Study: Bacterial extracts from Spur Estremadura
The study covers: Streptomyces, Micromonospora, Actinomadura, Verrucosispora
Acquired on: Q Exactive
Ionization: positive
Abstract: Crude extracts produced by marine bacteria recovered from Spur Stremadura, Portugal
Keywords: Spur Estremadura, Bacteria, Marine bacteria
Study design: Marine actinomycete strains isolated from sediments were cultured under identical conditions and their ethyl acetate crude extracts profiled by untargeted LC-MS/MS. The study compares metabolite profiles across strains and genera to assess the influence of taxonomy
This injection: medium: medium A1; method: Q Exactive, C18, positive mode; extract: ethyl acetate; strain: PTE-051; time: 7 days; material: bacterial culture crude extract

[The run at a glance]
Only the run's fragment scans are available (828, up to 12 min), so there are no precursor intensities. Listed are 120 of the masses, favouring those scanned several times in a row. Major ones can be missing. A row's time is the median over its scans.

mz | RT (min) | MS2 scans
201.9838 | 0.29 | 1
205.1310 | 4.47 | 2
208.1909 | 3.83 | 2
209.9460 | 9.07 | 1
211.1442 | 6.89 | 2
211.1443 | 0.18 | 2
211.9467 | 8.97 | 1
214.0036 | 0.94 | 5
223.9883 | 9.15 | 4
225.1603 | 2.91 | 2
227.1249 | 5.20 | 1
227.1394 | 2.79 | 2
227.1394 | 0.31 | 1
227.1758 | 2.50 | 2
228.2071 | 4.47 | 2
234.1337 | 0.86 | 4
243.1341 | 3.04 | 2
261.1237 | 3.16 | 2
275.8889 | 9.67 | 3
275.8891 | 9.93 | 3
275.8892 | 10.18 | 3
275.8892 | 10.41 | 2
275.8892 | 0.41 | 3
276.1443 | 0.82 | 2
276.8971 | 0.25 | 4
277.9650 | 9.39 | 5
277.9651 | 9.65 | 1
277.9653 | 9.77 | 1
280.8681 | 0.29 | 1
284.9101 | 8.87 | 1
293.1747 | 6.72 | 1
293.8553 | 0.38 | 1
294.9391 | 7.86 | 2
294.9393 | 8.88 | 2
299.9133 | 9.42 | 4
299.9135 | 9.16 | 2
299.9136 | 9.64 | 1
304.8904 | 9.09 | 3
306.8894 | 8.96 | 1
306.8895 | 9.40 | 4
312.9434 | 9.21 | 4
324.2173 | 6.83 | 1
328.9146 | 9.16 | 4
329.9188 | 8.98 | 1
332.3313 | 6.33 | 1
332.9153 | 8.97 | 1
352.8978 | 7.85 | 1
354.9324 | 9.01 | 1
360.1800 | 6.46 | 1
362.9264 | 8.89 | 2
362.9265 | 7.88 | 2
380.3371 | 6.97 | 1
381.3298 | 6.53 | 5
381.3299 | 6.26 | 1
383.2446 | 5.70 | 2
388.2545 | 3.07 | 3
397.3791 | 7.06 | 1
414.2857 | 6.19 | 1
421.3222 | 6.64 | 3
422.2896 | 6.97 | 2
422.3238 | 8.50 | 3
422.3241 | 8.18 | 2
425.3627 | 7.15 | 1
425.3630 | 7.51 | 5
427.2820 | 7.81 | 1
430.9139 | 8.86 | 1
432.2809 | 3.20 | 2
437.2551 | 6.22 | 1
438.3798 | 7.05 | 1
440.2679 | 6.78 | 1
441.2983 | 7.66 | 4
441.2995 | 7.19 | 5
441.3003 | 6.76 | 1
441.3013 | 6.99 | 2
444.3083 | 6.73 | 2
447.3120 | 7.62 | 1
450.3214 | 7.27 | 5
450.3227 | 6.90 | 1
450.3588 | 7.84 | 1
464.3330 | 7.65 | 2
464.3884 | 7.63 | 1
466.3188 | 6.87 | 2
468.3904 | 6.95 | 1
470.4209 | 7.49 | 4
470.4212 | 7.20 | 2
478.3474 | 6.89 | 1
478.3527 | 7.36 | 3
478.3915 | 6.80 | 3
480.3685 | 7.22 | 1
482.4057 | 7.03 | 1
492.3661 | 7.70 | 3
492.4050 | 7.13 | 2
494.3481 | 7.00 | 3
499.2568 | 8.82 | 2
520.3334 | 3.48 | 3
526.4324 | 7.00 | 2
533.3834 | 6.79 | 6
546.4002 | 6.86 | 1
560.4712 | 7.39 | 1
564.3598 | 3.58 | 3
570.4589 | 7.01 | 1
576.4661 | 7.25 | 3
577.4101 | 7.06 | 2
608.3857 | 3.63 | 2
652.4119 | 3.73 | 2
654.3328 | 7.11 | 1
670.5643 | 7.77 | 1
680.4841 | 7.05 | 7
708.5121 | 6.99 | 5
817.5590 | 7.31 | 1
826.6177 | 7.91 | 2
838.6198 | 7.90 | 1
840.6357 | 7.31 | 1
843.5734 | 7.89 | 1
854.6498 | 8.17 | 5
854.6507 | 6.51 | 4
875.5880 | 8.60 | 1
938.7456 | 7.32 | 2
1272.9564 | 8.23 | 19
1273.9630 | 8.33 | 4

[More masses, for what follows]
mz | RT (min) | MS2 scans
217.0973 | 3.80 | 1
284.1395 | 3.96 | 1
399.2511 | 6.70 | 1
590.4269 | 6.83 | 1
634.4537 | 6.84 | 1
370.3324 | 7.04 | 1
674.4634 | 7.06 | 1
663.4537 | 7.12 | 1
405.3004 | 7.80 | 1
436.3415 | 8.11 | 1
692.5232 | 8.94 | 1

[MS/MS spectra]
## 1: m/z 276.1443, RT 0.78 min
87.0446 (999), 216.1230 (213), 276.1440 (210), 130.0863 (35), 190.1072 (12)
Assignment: Likely 2-[bis(2-acetyloxyethyl)amino]ethyl acetate, CC(=O)OCCN(CCOC(C)=O)CCOC(C)=O (C12H21NO6, [M+H]+). Likely class: Carboxylic acids and derivatives.
Peak assignments:
m/z 276.1440 C12H22NO6+ precursor
m/z 216.1230 C10H18NO4+ (piece *CCN(CCOC(C)=O)CCOC(C)=O)
m/z 87.0446 C4H7O2+ (piece *CCOC(C)=O)
Candidates for C12H21NO6 [M+H]+, with the chance of each:
2-[bis(2-acetyloxyethyl)amino]ethyl acetate, CC(=O)OCCN(CCOC(C)=O)CCOC(C)=O (76%)
other (24%)

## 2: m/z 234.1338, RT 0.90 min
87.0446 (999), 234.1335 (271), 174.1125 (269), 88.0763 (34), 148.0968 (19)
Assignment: Tentatively 2-[2-acetyloxyethyl(2-hydroxyethyl)amino]ethyl acetate, CC(=O)OCCN(CCO)CCOC(C)=O (C10H19NO5, [M+H]+). Likely class: Carboxylic acids and derivatives.
Peak assignments:
m/z 234.1335 C10H20NO5+ precursor
m/z 174.1125 C8H16NO3+ (loss of C2H4O2)
m/z 87.0446 C4H7O2+
Candidates for C10H19NO5 [M+H]+, with the chance of each:
2-[2-acetyloxyethyl(2-hydroxyethyl)amino]ethyl acetate, CC(=O)OCCN(CCO)CCOC(C)=O (64%)
other (36%)

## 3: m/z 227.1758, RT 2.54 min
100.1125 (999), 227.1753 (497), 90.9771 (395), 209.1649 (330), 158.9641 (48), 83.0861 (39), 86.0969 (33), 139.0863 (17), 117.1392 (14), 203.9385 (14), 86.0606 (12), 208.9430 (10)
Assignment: Tentatively 1,8-diazacyclotetradecane-2,7-dione, O=C1CCCCC(=O)NCCCCCCN1 (C12H22N2O2, [M+H]+).
Peak assignments:
m/z 227.1753 C12H23N2O2+ precursor
m/z 209.1649 C12H21N2O+ (loss of H2O)
m/z 100.1125 C6H14N+
Candidates for C12H22N2O2 [M+H]+, with the chance of each:
1,8-diazacyclotetradecane-2,7-dione, O=C1CCCCC(=O)NCCCCCCN1 (65%)
other (35%)

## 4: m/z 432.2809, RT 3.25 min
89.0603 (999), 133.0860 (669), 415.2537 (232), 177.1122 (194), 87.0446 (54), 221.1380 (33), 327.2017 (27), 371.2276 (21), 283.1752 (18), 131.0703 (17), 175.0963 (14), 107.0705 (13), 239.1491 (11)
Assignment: Likely Nonaethylene glycol, OCCOCCOCCOCCOCCOCCOCCOCCOCCO (C18H38O10, [M+NH4]+).
Peak assignments:
m/z 415.2537 C18H39O10+ (loss of NH3)
m/z 177.1122 C8H17O4+ (piece *CCOCCOCCOCCO)
m/z 133.0860 C6H13O3+ (piece *CCOCCOCCO)
m/z 89.0603 C4H9O2+ (piece *CCOCCO)
m/z 87.0446 C4H7O2+
Candidates for C18H38O10 [M+NH4]+, with the chance of each:
Nonaethylene glycol, OCCOCCOCCOCCOCCOCCOCCOCCOCCO (88%)
other (12%)

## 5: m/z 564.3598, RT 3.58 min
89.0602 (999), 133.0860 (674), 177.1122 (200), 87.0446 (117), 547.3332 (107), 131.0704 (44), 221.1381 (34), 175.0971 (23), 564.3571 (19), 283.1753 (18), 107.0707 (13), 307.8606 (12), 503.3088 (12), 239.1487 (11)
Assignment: [M+NH4]+ of dodecaethylene glycol (C24H50O13); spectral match. OCCOCCOCCOCCOCCOCCOCCOCCOCCOCCOCCOCCO. Class: Organic oxygen compounds > Organooxygen compounds.
Peak assignments:
m/z 564.3571 C24H54NO13+ precursor
m/z 547.3332 C24H51O13+ (loss of NH3)
m/z 221.1381 C10H21O5+ (piece *CCOCCOCCOCCOCCO)
m/z 177.1122 C8H17O4+ (piece *CCOCCOCCOCCO)
m/z 175.0971 C8H15O4+
m/z 133.0860 C6H13O3+ (piece *CCOCCOCCO)
m/z 131.0704 C6H11O3+
m/z 89.0602 C4H9O2+ (piece *CCOCCO)
m/z 87.0446 C4H7O2+

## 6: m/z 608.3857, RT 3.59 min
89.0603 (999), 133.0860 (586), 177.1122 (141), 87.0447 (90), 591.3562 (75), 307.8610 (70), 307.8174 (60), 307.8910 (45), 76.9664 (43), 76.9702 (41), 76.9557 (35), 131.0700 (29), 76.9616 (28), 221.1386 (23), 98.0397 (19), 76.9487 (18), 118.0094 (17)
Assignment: Level 3: C26H54O14 | [M+NH4]+ | HO-PEG13-OH or isomer | OCCOCCOCCOCCOCCOCCOCCOCCOCCOCCOCCOCCOCCO.
Peak assignments:
m/z 221.1386 C10H21O5+
m/z 177.1122 C8H17O4+
m/z 133.0860 C6H13O3+
m/z 89.0603 C4H9O2+
m/z 87.0447 C4H7O2+

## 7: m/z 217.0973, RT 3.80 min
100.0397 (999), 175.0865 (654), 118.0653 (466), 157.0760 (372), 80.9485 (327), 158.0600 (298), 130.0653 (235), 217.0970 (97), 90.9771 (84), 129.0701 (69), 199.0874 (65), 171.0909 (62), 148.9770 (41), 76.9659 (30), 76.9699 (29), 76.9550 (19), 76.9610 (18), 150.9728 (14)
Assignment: Tentatively N-Acetyl-beta-oxotryptamine, CC(=O)NCC(=O)c1c[nH]c2ccccc12 (C12H12N2O2, [M+H]+).
Peak assignments:
m/z 217.0970 C12H13N2O2+ precursor
m/z 199.0874 C12H11N2O+ (loss of H2O)
m/z 175.0865 C10H11N2O+ (loss of C2H2O)
m/z 171.0909 C11H11N2+ (loss of CH2O2)
m/z 158.0600 C10H8NO+ (loss of C2H5NO)
m/z 157.0760 C10H9N2+ (loss of C2H4O2)
m/z 130.0653 C9H8N+ (loss of C3H5NO2)
m/z 129.0701 C10H9+ (loss of C2H4N2O2)
m/z 118.0653 C8H8N+ (loss of C4H5NO2)
m/z 100.0397 C4H6NO2+
Candidates for C12H12N2O2 [M+H]+, with the chance of each:
N-Acetyl-beta-oxotryptamine, CC(=O)NCC(=O)c1c[nH]c2ccccc12 (69%)
N-[(1S)-1-(1H-indol-3-yl)-2-oxoethyl]acetamide, CC(=O)NC(C=O)c1c[nH]c2ccccc12 (4%)
other (27%)

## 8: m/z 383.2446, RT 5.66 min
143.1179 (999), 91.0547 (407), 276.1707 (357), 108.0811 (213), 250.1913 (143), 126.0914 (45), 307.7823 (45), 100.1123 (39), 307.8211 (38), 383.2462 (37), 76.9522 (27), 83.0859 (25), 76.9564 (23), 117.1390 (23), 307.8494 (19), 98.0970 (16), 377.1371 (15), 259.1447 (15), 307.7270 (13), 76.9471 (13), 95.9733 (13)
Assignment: Likely 1-benzyl-3-[6-(benzylcarbamoylamino)hexyl]urea, O=C(NCCCCCCNC(=O)NCc1ccccc1)NCc1ccccc1 (C22H30N4O2, [M+H]+).
Peak assignments:
m/z 383.2462 C22H31N4O2+ precursor
m/z 276.1707 C15H22N3O2+ (piece *C(=O)NCCCCCCNC(=O)NCc1ccccc1)
m/z 250.1913 C14H24N3O+ (piece *NCCCCCCNC(=O)NCc1ccccc1)
m/z 143.1179 C7H15N2O+
m/z 126.0914 C7H12NO+
m/z 108.0811 C7H10N+ (piece *NCc1ccccc1)
m/z 91.0547 C7H7+ benzyl/tropylium
Candidates for C22H30N4O2 [M+H]+, with the chance of each:
1-benzyl-3-[6-(benzylcarbamoylamino)hexyl]urea, O=C(NCCCCCCNC(=O)NCc1ccccc1)NCc1ccccc1 (74%)
other (26%)

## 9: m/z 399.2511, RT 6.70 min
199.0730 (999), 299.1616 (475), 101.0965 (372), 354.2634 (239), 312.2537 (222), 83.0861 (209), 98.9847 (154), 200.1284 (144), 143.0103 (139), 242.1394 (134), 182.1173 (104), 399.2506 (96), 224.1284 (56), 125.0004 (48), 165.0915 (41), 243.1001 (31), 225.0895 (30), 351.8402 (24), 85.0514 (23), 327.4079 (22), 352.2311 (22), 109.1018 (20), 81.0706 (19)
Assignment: Tentative: Tri(butoxyethyl)phosphate (C18H39O7P, [M+H]+), CCCCOCCOP(=O)(OCCOCCCC)OCCOCCCC, or a close isomer. Compound class: Organic phosphoric acids and derivatives.
Peak assignments:
m/z 399.2506 C18H40O7P+ precursor
m/z 299.1616 C12H28O6P+
m/z 243.1001 C8H20O6P+
m/z 225.0895 C8H18O5P+
m/z 199.0730 C6H16O5P+
m/z 143.0103 C2H8O5P+
m/z 125.0004 C2H6O4P+
m/z 101.0965 C6H13O+
m/z 98.9847 H4O4P+
m/z 83.0861 C6H11+

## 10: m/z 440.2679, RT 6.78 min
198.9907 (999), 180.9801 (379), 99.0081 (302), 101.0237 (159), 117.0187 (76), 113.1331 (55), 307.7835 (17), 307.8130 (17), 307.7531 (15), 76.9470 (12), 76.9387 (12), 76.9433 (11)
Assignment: Likely Docusate, CCCCC(CC)COC(=O)CC(C(=O)OCC(CC)CCCC)S(=O)(=O)O or a close isomer (C20H38O7S, [M+NH4]+). Likely class: Fatty Acyls.
Peak assignments:
m/z 198.9907 C4H7O7S+
m/z 180.9801 C4H5O6S+
m/z 117.0187 C4H5O4+
m/z 113.1331 C8H17+
m/z 101.0237 C4H5O3+
m/z 99.0081 C4H3O3+
Candidates for C20H38O7S [M+NH4]+, with the chance of each:
Docusate, CCCCC(CC)COC(=O)CC(C(=O)OCC(CC)CCCC)S(=O)(=O)O (33%)
1,4-di(octan-3-yloxy)-1,4-dioxobutane-2-sulfonic acid, CCCCCC(CC)OC(=O)CC(C(=O)OC(CC)CCCCC)S(=O)(=O)O (4%)
1,4-dioctoxy-1,4-dioxobutane-2-sulfonic acid, CCCCCCCCOC(=O)CC(C(=O)OCCCCCCCC)S(=O)(=O)O (3%)
other (60%)

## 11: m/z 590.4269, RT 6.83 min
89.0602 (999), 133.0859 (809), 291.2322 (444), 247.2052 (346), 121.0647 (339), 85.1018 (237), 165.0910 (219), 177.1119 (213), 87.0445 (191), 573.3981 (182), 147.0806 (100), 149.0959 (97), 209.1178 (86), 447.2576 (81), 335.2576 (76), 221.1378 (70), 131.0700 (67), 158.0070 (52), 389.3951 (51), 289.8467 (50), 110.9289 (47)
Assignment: Tentatively CCCCCCCCCc1ccc(OCCOCCOCCOCCOCCOCCOCCOCCO)cc1 or a related isomer (C31H56O9, [M+NH4]+). Likely class: Phenol ethers.
Peak assignments:
m/z 573.3981 C31H57O9+ (loss of NH3)
m/z 447.2576 C22H39O9+
m/z 291.2322 C19H31O2+
m/z 247.2052 C17H27O+
m/z 209.1178 C12H17O3+
m/z 165.0910 C10H13O2+
m/z 149.0959 C10H13O+
m/z 147.0806 C10H11O+
m/z 131.0700 C6H11O3+
m/z 121.0647 C8H9O+
m/z 87.0445 C4H7O2+
m/z 85.1018 C6H13+
Candidates for C31H56O9 [M+NH4]+, with the chance of each:
CCCCCCCCCc1ccc(OCCOCCOCCOCCOCCOCCOCCOCCO)cc1 (30%)
CCCCCCC(C)(C)c1ccc(OCCOCCOCCOCCOCCOCCOCCOCCO)cc1 (20%)
other (50%)

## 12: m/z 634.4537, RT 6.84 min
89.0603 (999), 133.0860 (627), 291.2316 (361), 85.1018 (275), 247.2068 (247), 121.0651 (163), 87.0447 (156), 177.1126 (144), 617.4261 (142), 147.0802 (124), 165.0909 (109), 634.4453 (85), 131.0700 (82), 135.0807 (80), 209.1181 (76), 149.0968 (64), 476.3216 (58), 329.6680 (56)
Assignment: Tentative: Nonoxynol-9 (C33H60O10, [M+NH4]+), CCCCCCCCCc1ccc(OCCOCCOCCOCCOCCOCCOCCOCCOCCO)cc1, or a close isomer. Compound class: Benzenoids > Phenol ethers.
Peak assignments:
m/z 617.4261 C33H61O10+ (loss of NH3)
m/z 291.2316 C19H31O2+
m/z 247.2068 C17H27O+
m/z 209.1181 C12H17O3+
m/z 177.1126 C8H17O4+
m/z 165.0909 C10H13O2+
m/z 149.0968 C10H13O+
m/z 147.0802 C10H11O+
m/z 135.0807 C9H11O+
m/z 133.0860 C6H13O3+
m/z 131.0700 C6H11O3+
m/z 121.0651 C8H9O+
m/z 89.0603 C4H9O2+
m/z 87.0447 C4H7O2+
m/z 85.1018 C6H13+

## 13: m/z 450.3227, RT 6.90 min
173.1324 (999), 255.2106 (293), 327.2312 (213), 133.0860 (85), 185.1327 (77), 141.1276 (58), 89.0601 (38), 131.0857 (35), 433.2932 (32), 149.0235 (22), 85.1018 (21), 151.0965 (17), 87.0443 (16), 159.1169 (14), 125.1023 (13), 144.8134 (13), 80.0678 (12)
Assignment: Likely CC(C)c1ccc2c(c1)CCC1C(C)(C(=O)OCCOCCOCCO)CCCC21C (C26H40O5, [M+NH4]+). Likely class: Prenol lipids.
Peak assignments:
m/z 255.2106 C19H27+ (piece *C1(C)CCCC2(C)c3ccc(C(C)C)cc3CCC12)
m/z 185.1327 C14H17+
m/z 173.1324 C13H17+
m/z 141.1276 C9H17O+
Candidates for C26H40O5 [M+NH4]+, with the chance of each:
CC(C)c1ccc2c(c1)CCC1C(C)(C(=O)OCCOCCOCCO)CCCC21C (75%)
other (25%)

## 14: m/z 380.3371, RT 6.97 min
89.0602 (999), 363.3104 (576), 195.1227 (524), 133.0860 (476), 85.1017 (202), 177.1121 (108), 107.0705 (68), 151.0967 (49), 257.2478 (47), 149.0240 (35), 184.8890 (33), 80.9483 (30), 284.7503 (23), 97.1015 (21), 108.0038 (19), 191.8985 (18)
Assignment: Likely 3,6,9,12-Tetraoxatetracosan-1-ol, CCCCCCCCCCCCOCCOCCOCCOCCO or a close isomer (C20H42O5, [M+NH4]+). Likely class: Organooxygen compounds.
Peak assignments:
m/z 363.3104 C20H43O5+ (loss of NH3)
m/z 195.1227 C8H19O5+
m/z 151.0967 C6H15O4+
m/z 107.0705 C4H11O3+
m/z 85.1017 C6H13+

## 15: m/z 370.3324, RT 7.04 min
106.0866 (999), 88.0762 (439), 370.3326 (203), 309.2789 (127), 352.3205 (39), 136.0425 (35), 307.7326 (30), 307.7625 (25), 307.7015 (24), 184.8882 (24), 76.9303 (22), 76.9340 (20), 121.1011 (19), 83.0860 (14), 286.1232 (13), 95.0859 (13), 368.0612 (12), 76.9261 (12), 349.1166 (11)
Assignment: Likely the lipid FA 18:1 amide of diethanolamine (C22H43NO3, [M+H]+).
Peak assignments:
m/z 370.3326 C22H44NO3+ precursor
m/z 309.2789 C20H37O2+ (loss of C2H7NO)
m/z 106.0866 C4H12NO2+
m/z 88.0762 C4H10NO+

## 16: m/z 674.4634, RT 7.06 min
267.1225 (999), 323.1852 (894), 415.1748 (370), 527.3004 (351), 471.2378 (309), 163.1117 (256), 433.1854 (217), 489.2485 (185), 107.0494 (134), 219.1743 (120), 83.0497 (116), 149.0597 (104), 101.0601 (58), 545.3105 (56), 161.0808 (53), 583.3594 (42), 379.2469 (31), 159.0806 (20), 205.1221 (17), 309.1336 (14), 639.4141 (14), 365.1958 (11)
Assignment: Likely CC(C)(C)c1cc(CCC(=O)OCC(CO)(CO)COC(=O)CCc2cc(C(C)(C)C)c(O)c(C(C)(C)C)c2)cc(C(C)(C)C)c1O (C39H60O8, [M+NH4]+). Likely class: Benzene and substituted derivatives.
Peak assignments:
m/z 545.3105 C31H45O8+
m/z 489.2485 C27H37O8+
m/z 433.1854 C23H29O8+
m/z 323.1852 C18H27O5+
m/z 267.1225 C14H19O5+
m/z 219.1743 C15H23O+ (piece *Cc1cc(C(C)(C)C)c(O)c(C(C)(C)C)c1)
m/z 163.1117 C11H15O+
m/z 161.0808 C7H13O4+
m/z 149.0597 C9H9O2+
m/z 107.0494 C7H7O+ hydroxybenzyl
m/z 101.0601 C5H9O2+
m/z 83.0497 C5H7O+
Candidates for C39H60O8 [M+NH4]+, with the chance of each:
CC(C)(C)c1cc(CCC(=O)OCC(CO)(CO)COC(=O)CCc2cc(C(C)(C)C)c(O)c(C(C)(C)C)c2)cc(C(C)(C)C)c1O (77%)
other (23%)

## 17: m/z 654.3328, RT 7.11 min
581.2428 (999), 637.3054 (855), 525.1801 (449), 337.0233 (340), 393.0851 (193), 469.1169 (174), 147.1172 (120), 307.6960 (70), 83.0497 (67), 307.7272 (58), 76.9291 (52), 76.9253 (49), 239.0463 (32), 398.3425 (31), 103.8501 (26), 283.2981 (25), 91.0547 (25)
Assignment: Tentatively CC(C)(C)c1ccc(OP2(=O)OCC3(CO2)COP(=O)(Oc2ccc(C(C)(C)C)cc2C(C)(C)C)OC3)c(C(C)(C)C)c1 (C33H50O8P2, [M+NH4]+). Likely class: Organic phosphoric acids and derivatives.
Peak assignments:
m/z 637.3054 C33H51O8P2+ (loss of NH3)
m/z 581.2428 C29H43O8P2+ (loss of C4H11N)
m/z 525.1801 C25H35O8P2+
m/z 469.1169 C21H27O8P2+
m/z 393.0851 C15H23O8P2+
m/z 337.0233 C11H15O8P2+
m/z 147.1172 C11H15+
m/z 83.0497 C5H7O+
Candidates for C33H50O8P2 [M+NH4]+, with the chance of each:
CC(C)(C)c1ccc(OP2(=O)OCC3(CO2)COP(=O)(Oc2ccc(C(C)(C)C)cc2C(C)(C)C)OC3)c(C(C)(C)C)c1 (66%)
other (34%)

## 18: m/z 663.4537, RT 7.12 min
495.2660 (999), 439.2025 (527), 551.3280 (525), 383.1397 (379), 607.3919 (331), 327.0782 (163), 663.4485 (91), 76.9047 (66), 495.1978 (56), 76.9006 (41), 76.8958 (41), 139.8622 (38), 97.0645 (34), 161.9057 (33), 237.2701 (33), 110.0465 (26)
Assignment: Formula C42H63O4P, ion [M+H]+. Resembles Tris(2,4-di-tert-butylphenyl)phosphate (CC(C)(C)c1ccc(OP(=O)(Oc2ccc(C(C)(C)C)cc2C(C)(C)C)Oc2ccc(C(C)(C)C)cc2C(C)(C)C)c(C(C)(C)C)c1) but not peak for peak; possibly an isomer. Belongs to Organic acids and derivatives / Organic phosphoric acids and derivatives.
Peak assignments:
m/z 663.4485 C42H64O4P+ precursor
m/z 607.3919 C38H56O4P+ (loss of C4H8)
m/z 551.3280 C34H48O4P+
m/z 495.2660 C30H40O4P+
m/z 439.2025 C26H32O4P+
m/z 383.1397 C22H24O4P+

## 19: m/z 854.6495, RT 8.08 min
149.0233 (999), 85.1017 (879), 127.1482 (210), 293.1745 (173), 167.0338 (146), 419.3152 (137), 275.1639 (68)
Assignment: Tentatively Diisononyl phthalate, CC(C)CCCCCCOC(=O)c1ccccc1C(=O)OCCCCCCC(C)C or a related isomer (C26H42O4, [2M+NH4]+). Likely class: Benzene and substituted derivatives. Another ion of the same compound would help confirm this.
Peak assignments:
m/z 419.3152 C26H43O4+
m/z 293.1745 C17H25O4+
m/z 275.1639 C17H23O3+
m/z 167.0338 C8H7O4+
m/z 149.0233 C8H5O3+
m/z 127.1482 C9H19+
m/z 85.1017 C6H13+

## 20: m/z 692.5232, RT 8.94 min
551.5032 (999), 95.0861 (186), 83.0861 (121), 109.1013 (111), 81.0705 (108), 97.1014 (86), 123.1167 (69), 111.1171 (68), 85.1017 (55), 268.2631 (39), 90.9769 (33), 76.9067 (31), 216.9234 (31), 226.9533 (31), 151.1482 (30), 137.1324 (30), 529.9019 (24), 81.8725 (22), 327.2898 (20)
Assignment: phosphatidylethanolamine; PE 32:0; C37H74NO8P; [M+H]+. Sum composition; the individual chains are not resolved.
Peak assignments:
m/z 551.5032 C35H67O4+
m/z 123.1167 C9H15+
m/z 111.1171 C8H15+
m/z 109.1013 C8H13+
m/z 97.1014 C7H13+
m/z 95.0861 C7H11+
m/z 85.1017 C6H13+
m/z 83.0861 C6H11+
m/z 81.0705 C6H9+

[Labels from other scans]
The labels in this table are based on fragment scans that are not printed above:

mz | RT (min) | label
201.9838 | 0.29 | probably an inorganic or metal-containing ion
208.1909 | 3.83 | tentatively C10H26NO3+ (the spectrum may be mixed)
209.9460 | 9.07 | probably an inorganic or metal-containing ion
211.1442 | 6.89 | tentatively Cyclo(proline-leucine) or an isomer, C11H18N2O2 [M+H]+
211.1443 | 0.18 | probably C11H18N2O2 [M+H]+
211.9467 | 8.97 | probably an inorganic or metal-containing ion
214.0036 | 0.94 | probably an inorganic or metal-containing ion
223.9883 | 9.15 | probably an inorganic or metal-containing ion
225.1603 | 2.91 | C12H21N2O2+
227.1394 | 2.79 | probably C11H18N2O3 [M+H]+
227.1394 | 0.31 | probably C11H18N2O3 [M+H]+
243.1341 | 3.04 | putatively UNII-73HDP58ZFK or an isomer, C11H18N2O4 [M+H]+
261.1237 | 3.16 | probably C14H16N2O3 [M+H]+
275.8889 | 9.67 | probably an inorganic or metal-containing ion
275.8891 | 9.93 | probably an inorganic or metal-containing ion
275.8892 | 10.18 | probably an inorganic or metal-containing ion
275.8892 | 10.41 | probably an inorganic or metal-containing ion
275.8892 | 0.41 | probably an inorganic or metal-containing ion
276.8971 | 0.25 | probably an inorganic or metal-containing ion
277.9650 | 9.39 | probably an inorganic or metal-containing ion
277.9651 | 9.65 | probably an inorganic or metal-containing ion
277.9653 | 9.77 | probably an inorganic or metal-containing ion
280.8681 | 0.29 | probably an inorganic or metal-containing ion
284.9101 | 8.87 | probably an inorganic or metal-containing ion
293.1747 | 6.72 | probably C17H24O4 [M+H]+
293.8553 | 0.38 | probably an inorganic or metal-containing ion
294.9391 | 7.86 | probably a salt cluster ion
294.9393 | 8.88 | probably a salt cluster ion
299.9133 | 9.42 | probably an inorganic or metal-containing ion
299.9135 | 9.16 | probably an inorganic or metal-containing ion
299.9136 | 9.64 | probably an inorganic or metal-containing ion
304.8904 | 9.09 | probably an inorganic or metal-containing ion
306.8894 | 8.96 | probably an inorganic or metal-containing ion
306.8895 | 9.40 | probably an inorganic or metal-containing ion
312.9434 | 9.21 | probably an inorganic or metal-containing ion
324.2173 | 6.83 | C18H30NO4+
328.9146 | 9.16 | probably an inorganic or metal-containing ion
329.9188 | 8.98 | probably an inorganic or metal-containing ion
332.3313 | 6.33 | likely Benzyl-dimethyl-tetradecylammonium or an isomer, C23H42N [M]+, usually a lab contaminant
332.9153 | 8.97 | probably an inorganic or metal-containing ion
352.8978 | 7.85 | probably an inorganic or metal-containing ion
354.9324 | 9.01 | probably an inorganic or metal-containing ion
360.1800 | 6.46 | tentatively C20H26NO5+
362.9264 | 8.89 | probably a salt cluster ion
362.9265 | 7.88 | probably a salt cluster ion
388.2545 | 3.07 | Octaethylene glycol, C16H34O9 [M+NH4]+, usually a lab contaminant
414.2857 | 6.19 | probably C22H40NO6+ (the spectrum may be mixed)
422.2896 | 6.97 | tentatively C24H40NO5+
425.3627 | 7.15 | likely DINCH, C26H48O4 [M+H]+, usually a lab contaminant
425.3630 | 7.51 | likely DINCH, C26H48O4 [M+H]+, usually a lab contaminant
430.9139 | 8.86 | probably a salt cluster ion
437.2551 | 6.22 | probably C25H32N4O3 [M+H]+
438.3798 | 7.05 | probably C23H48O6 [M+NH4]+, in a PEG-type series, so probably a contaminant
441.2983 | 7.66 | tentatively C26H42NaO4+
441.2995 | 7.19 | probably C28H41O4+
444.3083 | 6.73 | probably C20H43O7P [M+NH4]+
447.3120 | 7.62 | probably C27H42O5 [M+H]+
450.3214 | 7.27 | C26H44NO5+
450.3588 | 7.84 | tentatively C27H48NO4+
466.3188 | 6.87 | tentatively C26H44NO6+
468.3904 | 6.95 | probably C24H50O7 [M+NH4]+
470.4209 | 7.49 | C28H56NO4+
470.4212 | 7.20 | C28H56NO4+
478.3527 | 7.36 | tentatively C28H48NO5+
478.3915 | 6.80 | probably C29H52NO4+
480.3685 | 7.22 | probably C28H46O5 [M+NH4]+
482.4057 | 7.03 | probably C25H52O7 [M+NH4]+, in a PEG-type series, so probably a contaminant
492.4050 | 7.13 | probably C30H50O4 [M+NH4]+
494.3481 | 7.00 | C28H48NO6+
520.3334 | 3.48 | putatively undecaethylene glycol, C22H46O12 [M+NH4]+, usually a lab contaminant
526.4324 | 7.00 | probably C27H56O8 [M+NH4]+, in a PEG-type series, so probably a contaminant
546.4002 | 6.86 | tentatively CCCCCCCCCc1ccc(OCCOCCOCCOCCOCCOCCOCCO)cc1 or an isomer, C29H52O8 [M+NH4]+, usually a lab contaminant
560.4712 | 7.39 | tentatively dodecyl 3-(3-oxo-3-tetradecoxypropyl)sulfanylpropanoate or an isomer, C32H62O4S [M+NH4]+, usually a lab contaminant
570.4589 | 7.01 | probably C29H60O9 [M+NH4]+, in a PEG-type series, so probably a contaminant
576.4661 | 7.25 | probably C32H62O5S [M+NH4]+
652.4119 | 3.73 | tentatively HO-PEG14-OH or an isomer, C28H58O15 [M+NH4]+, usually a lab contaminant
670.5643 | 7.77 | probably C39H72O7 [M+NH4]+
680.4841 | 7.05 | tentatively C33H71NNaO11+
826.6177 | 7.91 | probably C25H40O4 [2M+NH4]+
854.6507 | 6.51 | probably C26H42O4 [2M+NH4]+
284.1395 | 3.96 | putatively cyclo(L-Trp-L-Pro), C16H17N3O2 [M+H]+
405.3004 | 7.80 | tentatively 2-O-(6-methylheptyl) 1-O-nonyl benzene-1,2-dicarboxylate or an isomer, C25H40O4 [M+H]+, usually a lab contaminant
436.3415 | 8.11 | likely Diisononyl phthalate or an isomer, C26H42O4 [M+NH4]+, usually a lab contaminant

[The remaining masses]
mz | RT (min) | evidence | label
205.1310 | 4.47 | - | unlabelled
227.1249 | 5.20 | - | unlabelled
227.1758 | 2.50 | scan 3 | tentatively 1,8-diazacyclotetradecane-2,7-dione, C12H22N2O2 [M+H]+, usually a lab contaminant
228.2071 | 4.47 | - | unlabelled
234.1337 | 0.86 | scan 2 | tentatively 2-[2-acetyloxyethyl(2-hydroxyethyl)amino]ethyl acetate, C10H19NO5 [M+H]+
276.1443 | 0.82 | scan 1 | likely 2-[bis(2-acetyloxyethyl)amino]ethyl acetate, C12H21NO6 [M+H]+, usually a lab contaminant
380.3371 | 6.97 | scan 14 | likely 3,6,9,12-Tetraoxatetracosan-1-ol or an isomer, C20H42O5 [M+NH4]+, usually a lab contaminant
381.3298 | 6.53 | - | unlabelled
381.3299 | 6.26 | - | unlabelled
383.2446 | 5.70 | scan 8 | likely 1-benzyl-3-[6-(benzylcarbamoylamino)hexyl]urea, C22H30N4O2 [M+H]+, usually a lab contaminant
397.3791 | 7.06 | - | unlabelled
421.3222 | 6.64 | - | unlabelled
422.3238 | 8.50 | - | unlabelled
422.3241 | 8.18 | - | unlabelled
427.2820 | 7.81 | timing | probably [M+Na]+ of the molecule that gives 405.3004 (C25H40O4), usually a lab contaminant
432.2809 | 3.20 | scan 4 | likely Nonaethylene glycol, C18H38O10 [M+NH4]+, usually a lab contaminant
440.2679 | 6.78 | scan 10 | likely Docusate or an isomer, C20H38O7S [M+NH4]+, usually a lab contaminant
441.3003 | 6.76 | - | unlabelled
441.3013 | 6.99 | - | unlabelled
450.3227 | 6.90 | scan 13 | likely CC(C)c1ccc2c(c1)CCC1C(C)(C(=O)OCCOCCOCCO)CCCC21C, C26H40O5 [M+NH4]+, usually a lab contaminant
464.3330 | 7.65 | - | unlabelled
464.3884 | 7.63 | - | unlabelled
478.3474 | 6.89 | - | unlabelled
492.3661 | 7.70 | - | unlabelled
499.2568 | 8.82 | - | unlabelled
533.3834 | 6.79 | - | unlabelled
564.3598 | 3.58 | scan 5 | putatively dodecaethylene glycol, C24H50O13 [M+NH4]+, usually a lab contaminant
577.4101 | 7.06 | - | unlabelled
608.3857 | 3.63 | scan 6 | tentatively HO-PEG13-OH or an isomer, C26H54O14 [M+NH4]+, usually a lab contaminant
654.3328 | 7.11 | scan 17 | tentatively CC(C)(C)c1ccc(OP2(=O)OCC3(CO2)COP(=O)(Oc2ccc(C(C)(C)C)cc2C(C)(C)C)OC3)c(C(C)(C)C)c1, C33H50O8P2 [M+NH4]+, usually a lab contaminant
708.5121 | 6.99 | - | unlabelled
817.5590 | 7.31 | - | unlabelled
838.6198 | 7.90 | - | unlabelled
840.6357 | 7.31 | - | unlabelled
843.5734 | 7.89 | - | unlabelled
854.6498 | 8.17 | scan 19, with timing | probably [2M+NH4]+ of the molecule that gives 436.3415 (likely Diisononyl phthalate or an isomer), usually a lab contaminant
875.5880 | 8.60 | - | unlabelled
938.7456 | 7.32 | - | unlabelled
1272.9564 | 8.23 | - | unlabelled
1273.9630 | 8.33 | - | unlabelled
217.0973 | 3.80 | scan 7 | tentatively N-Acetyl-beta-oxotryptamine, C12H12N2O2 [M+H]+
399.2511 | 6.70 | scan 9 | tentatively Tri(butoxyethyl)phosphate or an isomer, C18H39O7P [M+H]+, usually a lab contaminant
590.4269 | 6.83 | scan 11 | tentatively CCCCCCCCCc1ccc(OCCOCCOCCOCCOCCOCCOCCOCCO)cc1 or an isomer, C31H56O9 [M+NH4]+, usually a lab contaminant
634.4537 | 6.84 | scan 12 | tentatively Nonoxynol-9 or an isomer, C33H60O10 [M+NH4]+, usually a lab contaminant
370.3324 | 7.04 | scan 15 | likely FA 18:1 amide of diethanolamine, C22H43NO3 [M+H]+, usually a lab contaminant
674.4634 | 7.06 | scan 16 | likely CC(C)(C)c1cc(CCC(=O)OCC(CO)(CO)COC(=O)CCc2cc(C(C)(C)C)c(O)c(C(C)(C)C)c2)cc(C(C)(C)C)c1O, C39H60O8 [M+NH4]+, usually a lab contaminant
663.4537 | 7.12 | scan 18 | tentatively Tris(2,4-di-tert-butylphenyl)phosphate or an isomer, C42H63O4P [M+H]+, usually a lab contaminant
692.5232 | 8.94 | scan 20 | PE 32:0, C37H74NO8P [M+H]+

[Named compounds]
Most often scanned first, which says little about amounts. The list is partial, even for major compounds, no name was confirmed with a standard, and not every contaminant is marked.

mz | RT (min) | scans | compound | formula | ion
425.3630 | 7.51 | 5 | likely DINCH, usually a lab contaminant | C26H48O4 | [M+H]+
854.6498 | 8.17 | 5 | likely Diisononyl phthalate or an isomer, usually a lab contaminant | C26H42O4 | probably [2M+NH4]+
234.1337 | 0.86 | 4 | tentatively 2-[2-acetyloxyethyl(2-hydroxyethyl)amino]ethyl acetate | C10H19NO5 | [M+H]+
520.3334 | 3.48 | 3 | putatively undecaethylene glycol, usually a lab contaminant | C22H46O12 | [M+NH4]+
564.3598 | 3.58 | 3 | putatively dodecaethylene glycol, usually a lab contaminant | C24H50O13 | [M+NH4]+
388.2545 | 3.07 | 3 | Octaethylene glycol, usually a lab contaminant | C16H34O9 | [M+NH4]+
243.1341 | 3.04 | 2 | putatively UNII-73HDP58ZFK or an isomer | C11H18N2O4 | [M+H]+
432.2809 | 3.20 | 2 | likely Nonaethylene glycol, usually a lab contaminant | C18H38O10 | [M+NH4]+
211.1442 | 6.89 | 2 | tentatively Cyclo(proline-leucine) or an isomer | C11H18N2O2 | [M+H]+
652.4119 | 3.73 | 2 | tentatively HO-PEG14-OH or an isomer, usually a lab contaminant | C28H58O15 | [M+NH4]+
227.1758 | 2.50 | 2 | tentatively 1,8-diazacyclotetradecane-2,7-dione, usually a lab contaminant | C12H22N2O2 | [M+H]+
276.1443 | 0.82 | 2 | likely 2-[bis(2-acetyloxyethyl)amino]ethyl acetate, usually a lab contaminant | C12H21NO6 | [M+H]+
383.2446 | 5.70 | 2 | likely 1-benzyl-3-[6-(benzylcarbamoylamino)hexyl]urea, usually a lab contaminant | C22H30N4O2 | [M+H]+
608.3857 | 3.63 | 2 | tentatively HO-PEG13-OH or an isomer, usually a lab contaminant | C26H54O14 | [M+NH4]+
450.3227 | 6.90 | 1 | likely CC(C)c1ccc2c(c1)CCC1C(C)(C(=O)OCCOCCOCCO)CCCC21C, usually a lab contaminant | C26H40O5 | [M+NH4]+
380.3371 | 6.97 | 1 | likely 3,6,9,12-Tetraoxatetracosan-1-ol or an isomer, usually a lab contaminant | C20H42O5 | [M+NH4]+
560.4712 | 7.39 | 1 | tentatively dodecyl 3-(3-oxo-3-tetradecoxypropyl)sulfanylpropanoate or an isomer, usually a lab contaminant | C32H62O4S | [M+NH4]+
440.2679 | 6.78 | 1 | likely Docusate or an isomer, usually a lab contaminant | C20H38O7S | [M+NH4]+
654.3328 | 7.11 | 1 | tentatively CC(C)(C)c1ccc(OP2(=O)OCC3(CO2)COP(=O)(Oc2ccc(C(C)(C)C)cc2C(C)(C)C)OC3)c(C(C)(C)C)c1, usually a lab contaminant | C33H50O8P2 | [M+NH4]+
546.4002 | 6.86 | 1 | tentatively CCCCCCCCCc1ccc(OCCOCCOCCOCCOCCOCCOCCO)cc1 or an isomer, usually a lab contaminant | C29H52O8 | [M+NH4]+
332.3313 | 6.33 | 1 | likely Benzyl-dimethyl-tetradecylammonium or an isomer, usually a lab contaminant | C23H42N | [M]+
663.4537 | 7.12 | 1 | tentatively Tris(2,4-di-tert-butylphenyl)phosphate or an isomer, usually a lab contaminant | C42H63O4P | [M+H]+
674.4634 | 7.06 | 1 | likely CC(C)(C)c1cc(CCC(=O)OCC(CO)(CO)COC(=O)CCc2cc(C(C)(C)C)c(O)c(C(C)(C)C)c2)cc(C(C)(C)C)c1O, usually a lab contaminant | C39H60O8 | [M+NH4]+
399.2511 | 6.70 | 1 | tentatively Tri(butoxyethyl)phosphate or an isomer, usually a lab contaminant | C18H39O7P | [M+H]+
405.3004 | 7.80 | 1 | tentatively 2-O-(6-methylheptyl) 1-O-nonyl benzene-1,2-dicarboxylate or an isomer, usually a lab contaminant | C25H40O4 | [M+H]+
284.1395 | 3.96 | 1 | putatively cyclo(L-Trp-L-Pro) | C16H17N3O2 | [M+H]+
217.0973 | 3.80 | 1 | tentatively N-Acetyl-beta-oxotryptamine | C12H12N2O2 | [M+H]+
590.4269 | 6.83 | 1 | tentatively CCCCCCCCCc1ccc(OCCOCCOCCOCCOCCOCCOCCOCCO)cc1 or an isomer, usually a lab contaminant | C31H56O9 | [M+NH4]+
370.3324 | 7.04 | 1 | likely FA 18:1 amide of diethanolamine, usually a lab contaminant | C22H43NO3 | [M+H]+
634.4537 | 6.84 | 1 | tentatively Nonoxynol-9 or an isomer, usually a lab contaminant | C33H60O10 | [M+NH4]+
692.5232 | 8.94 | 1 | PE 32:0 | C37H74NO8P | [M+H]+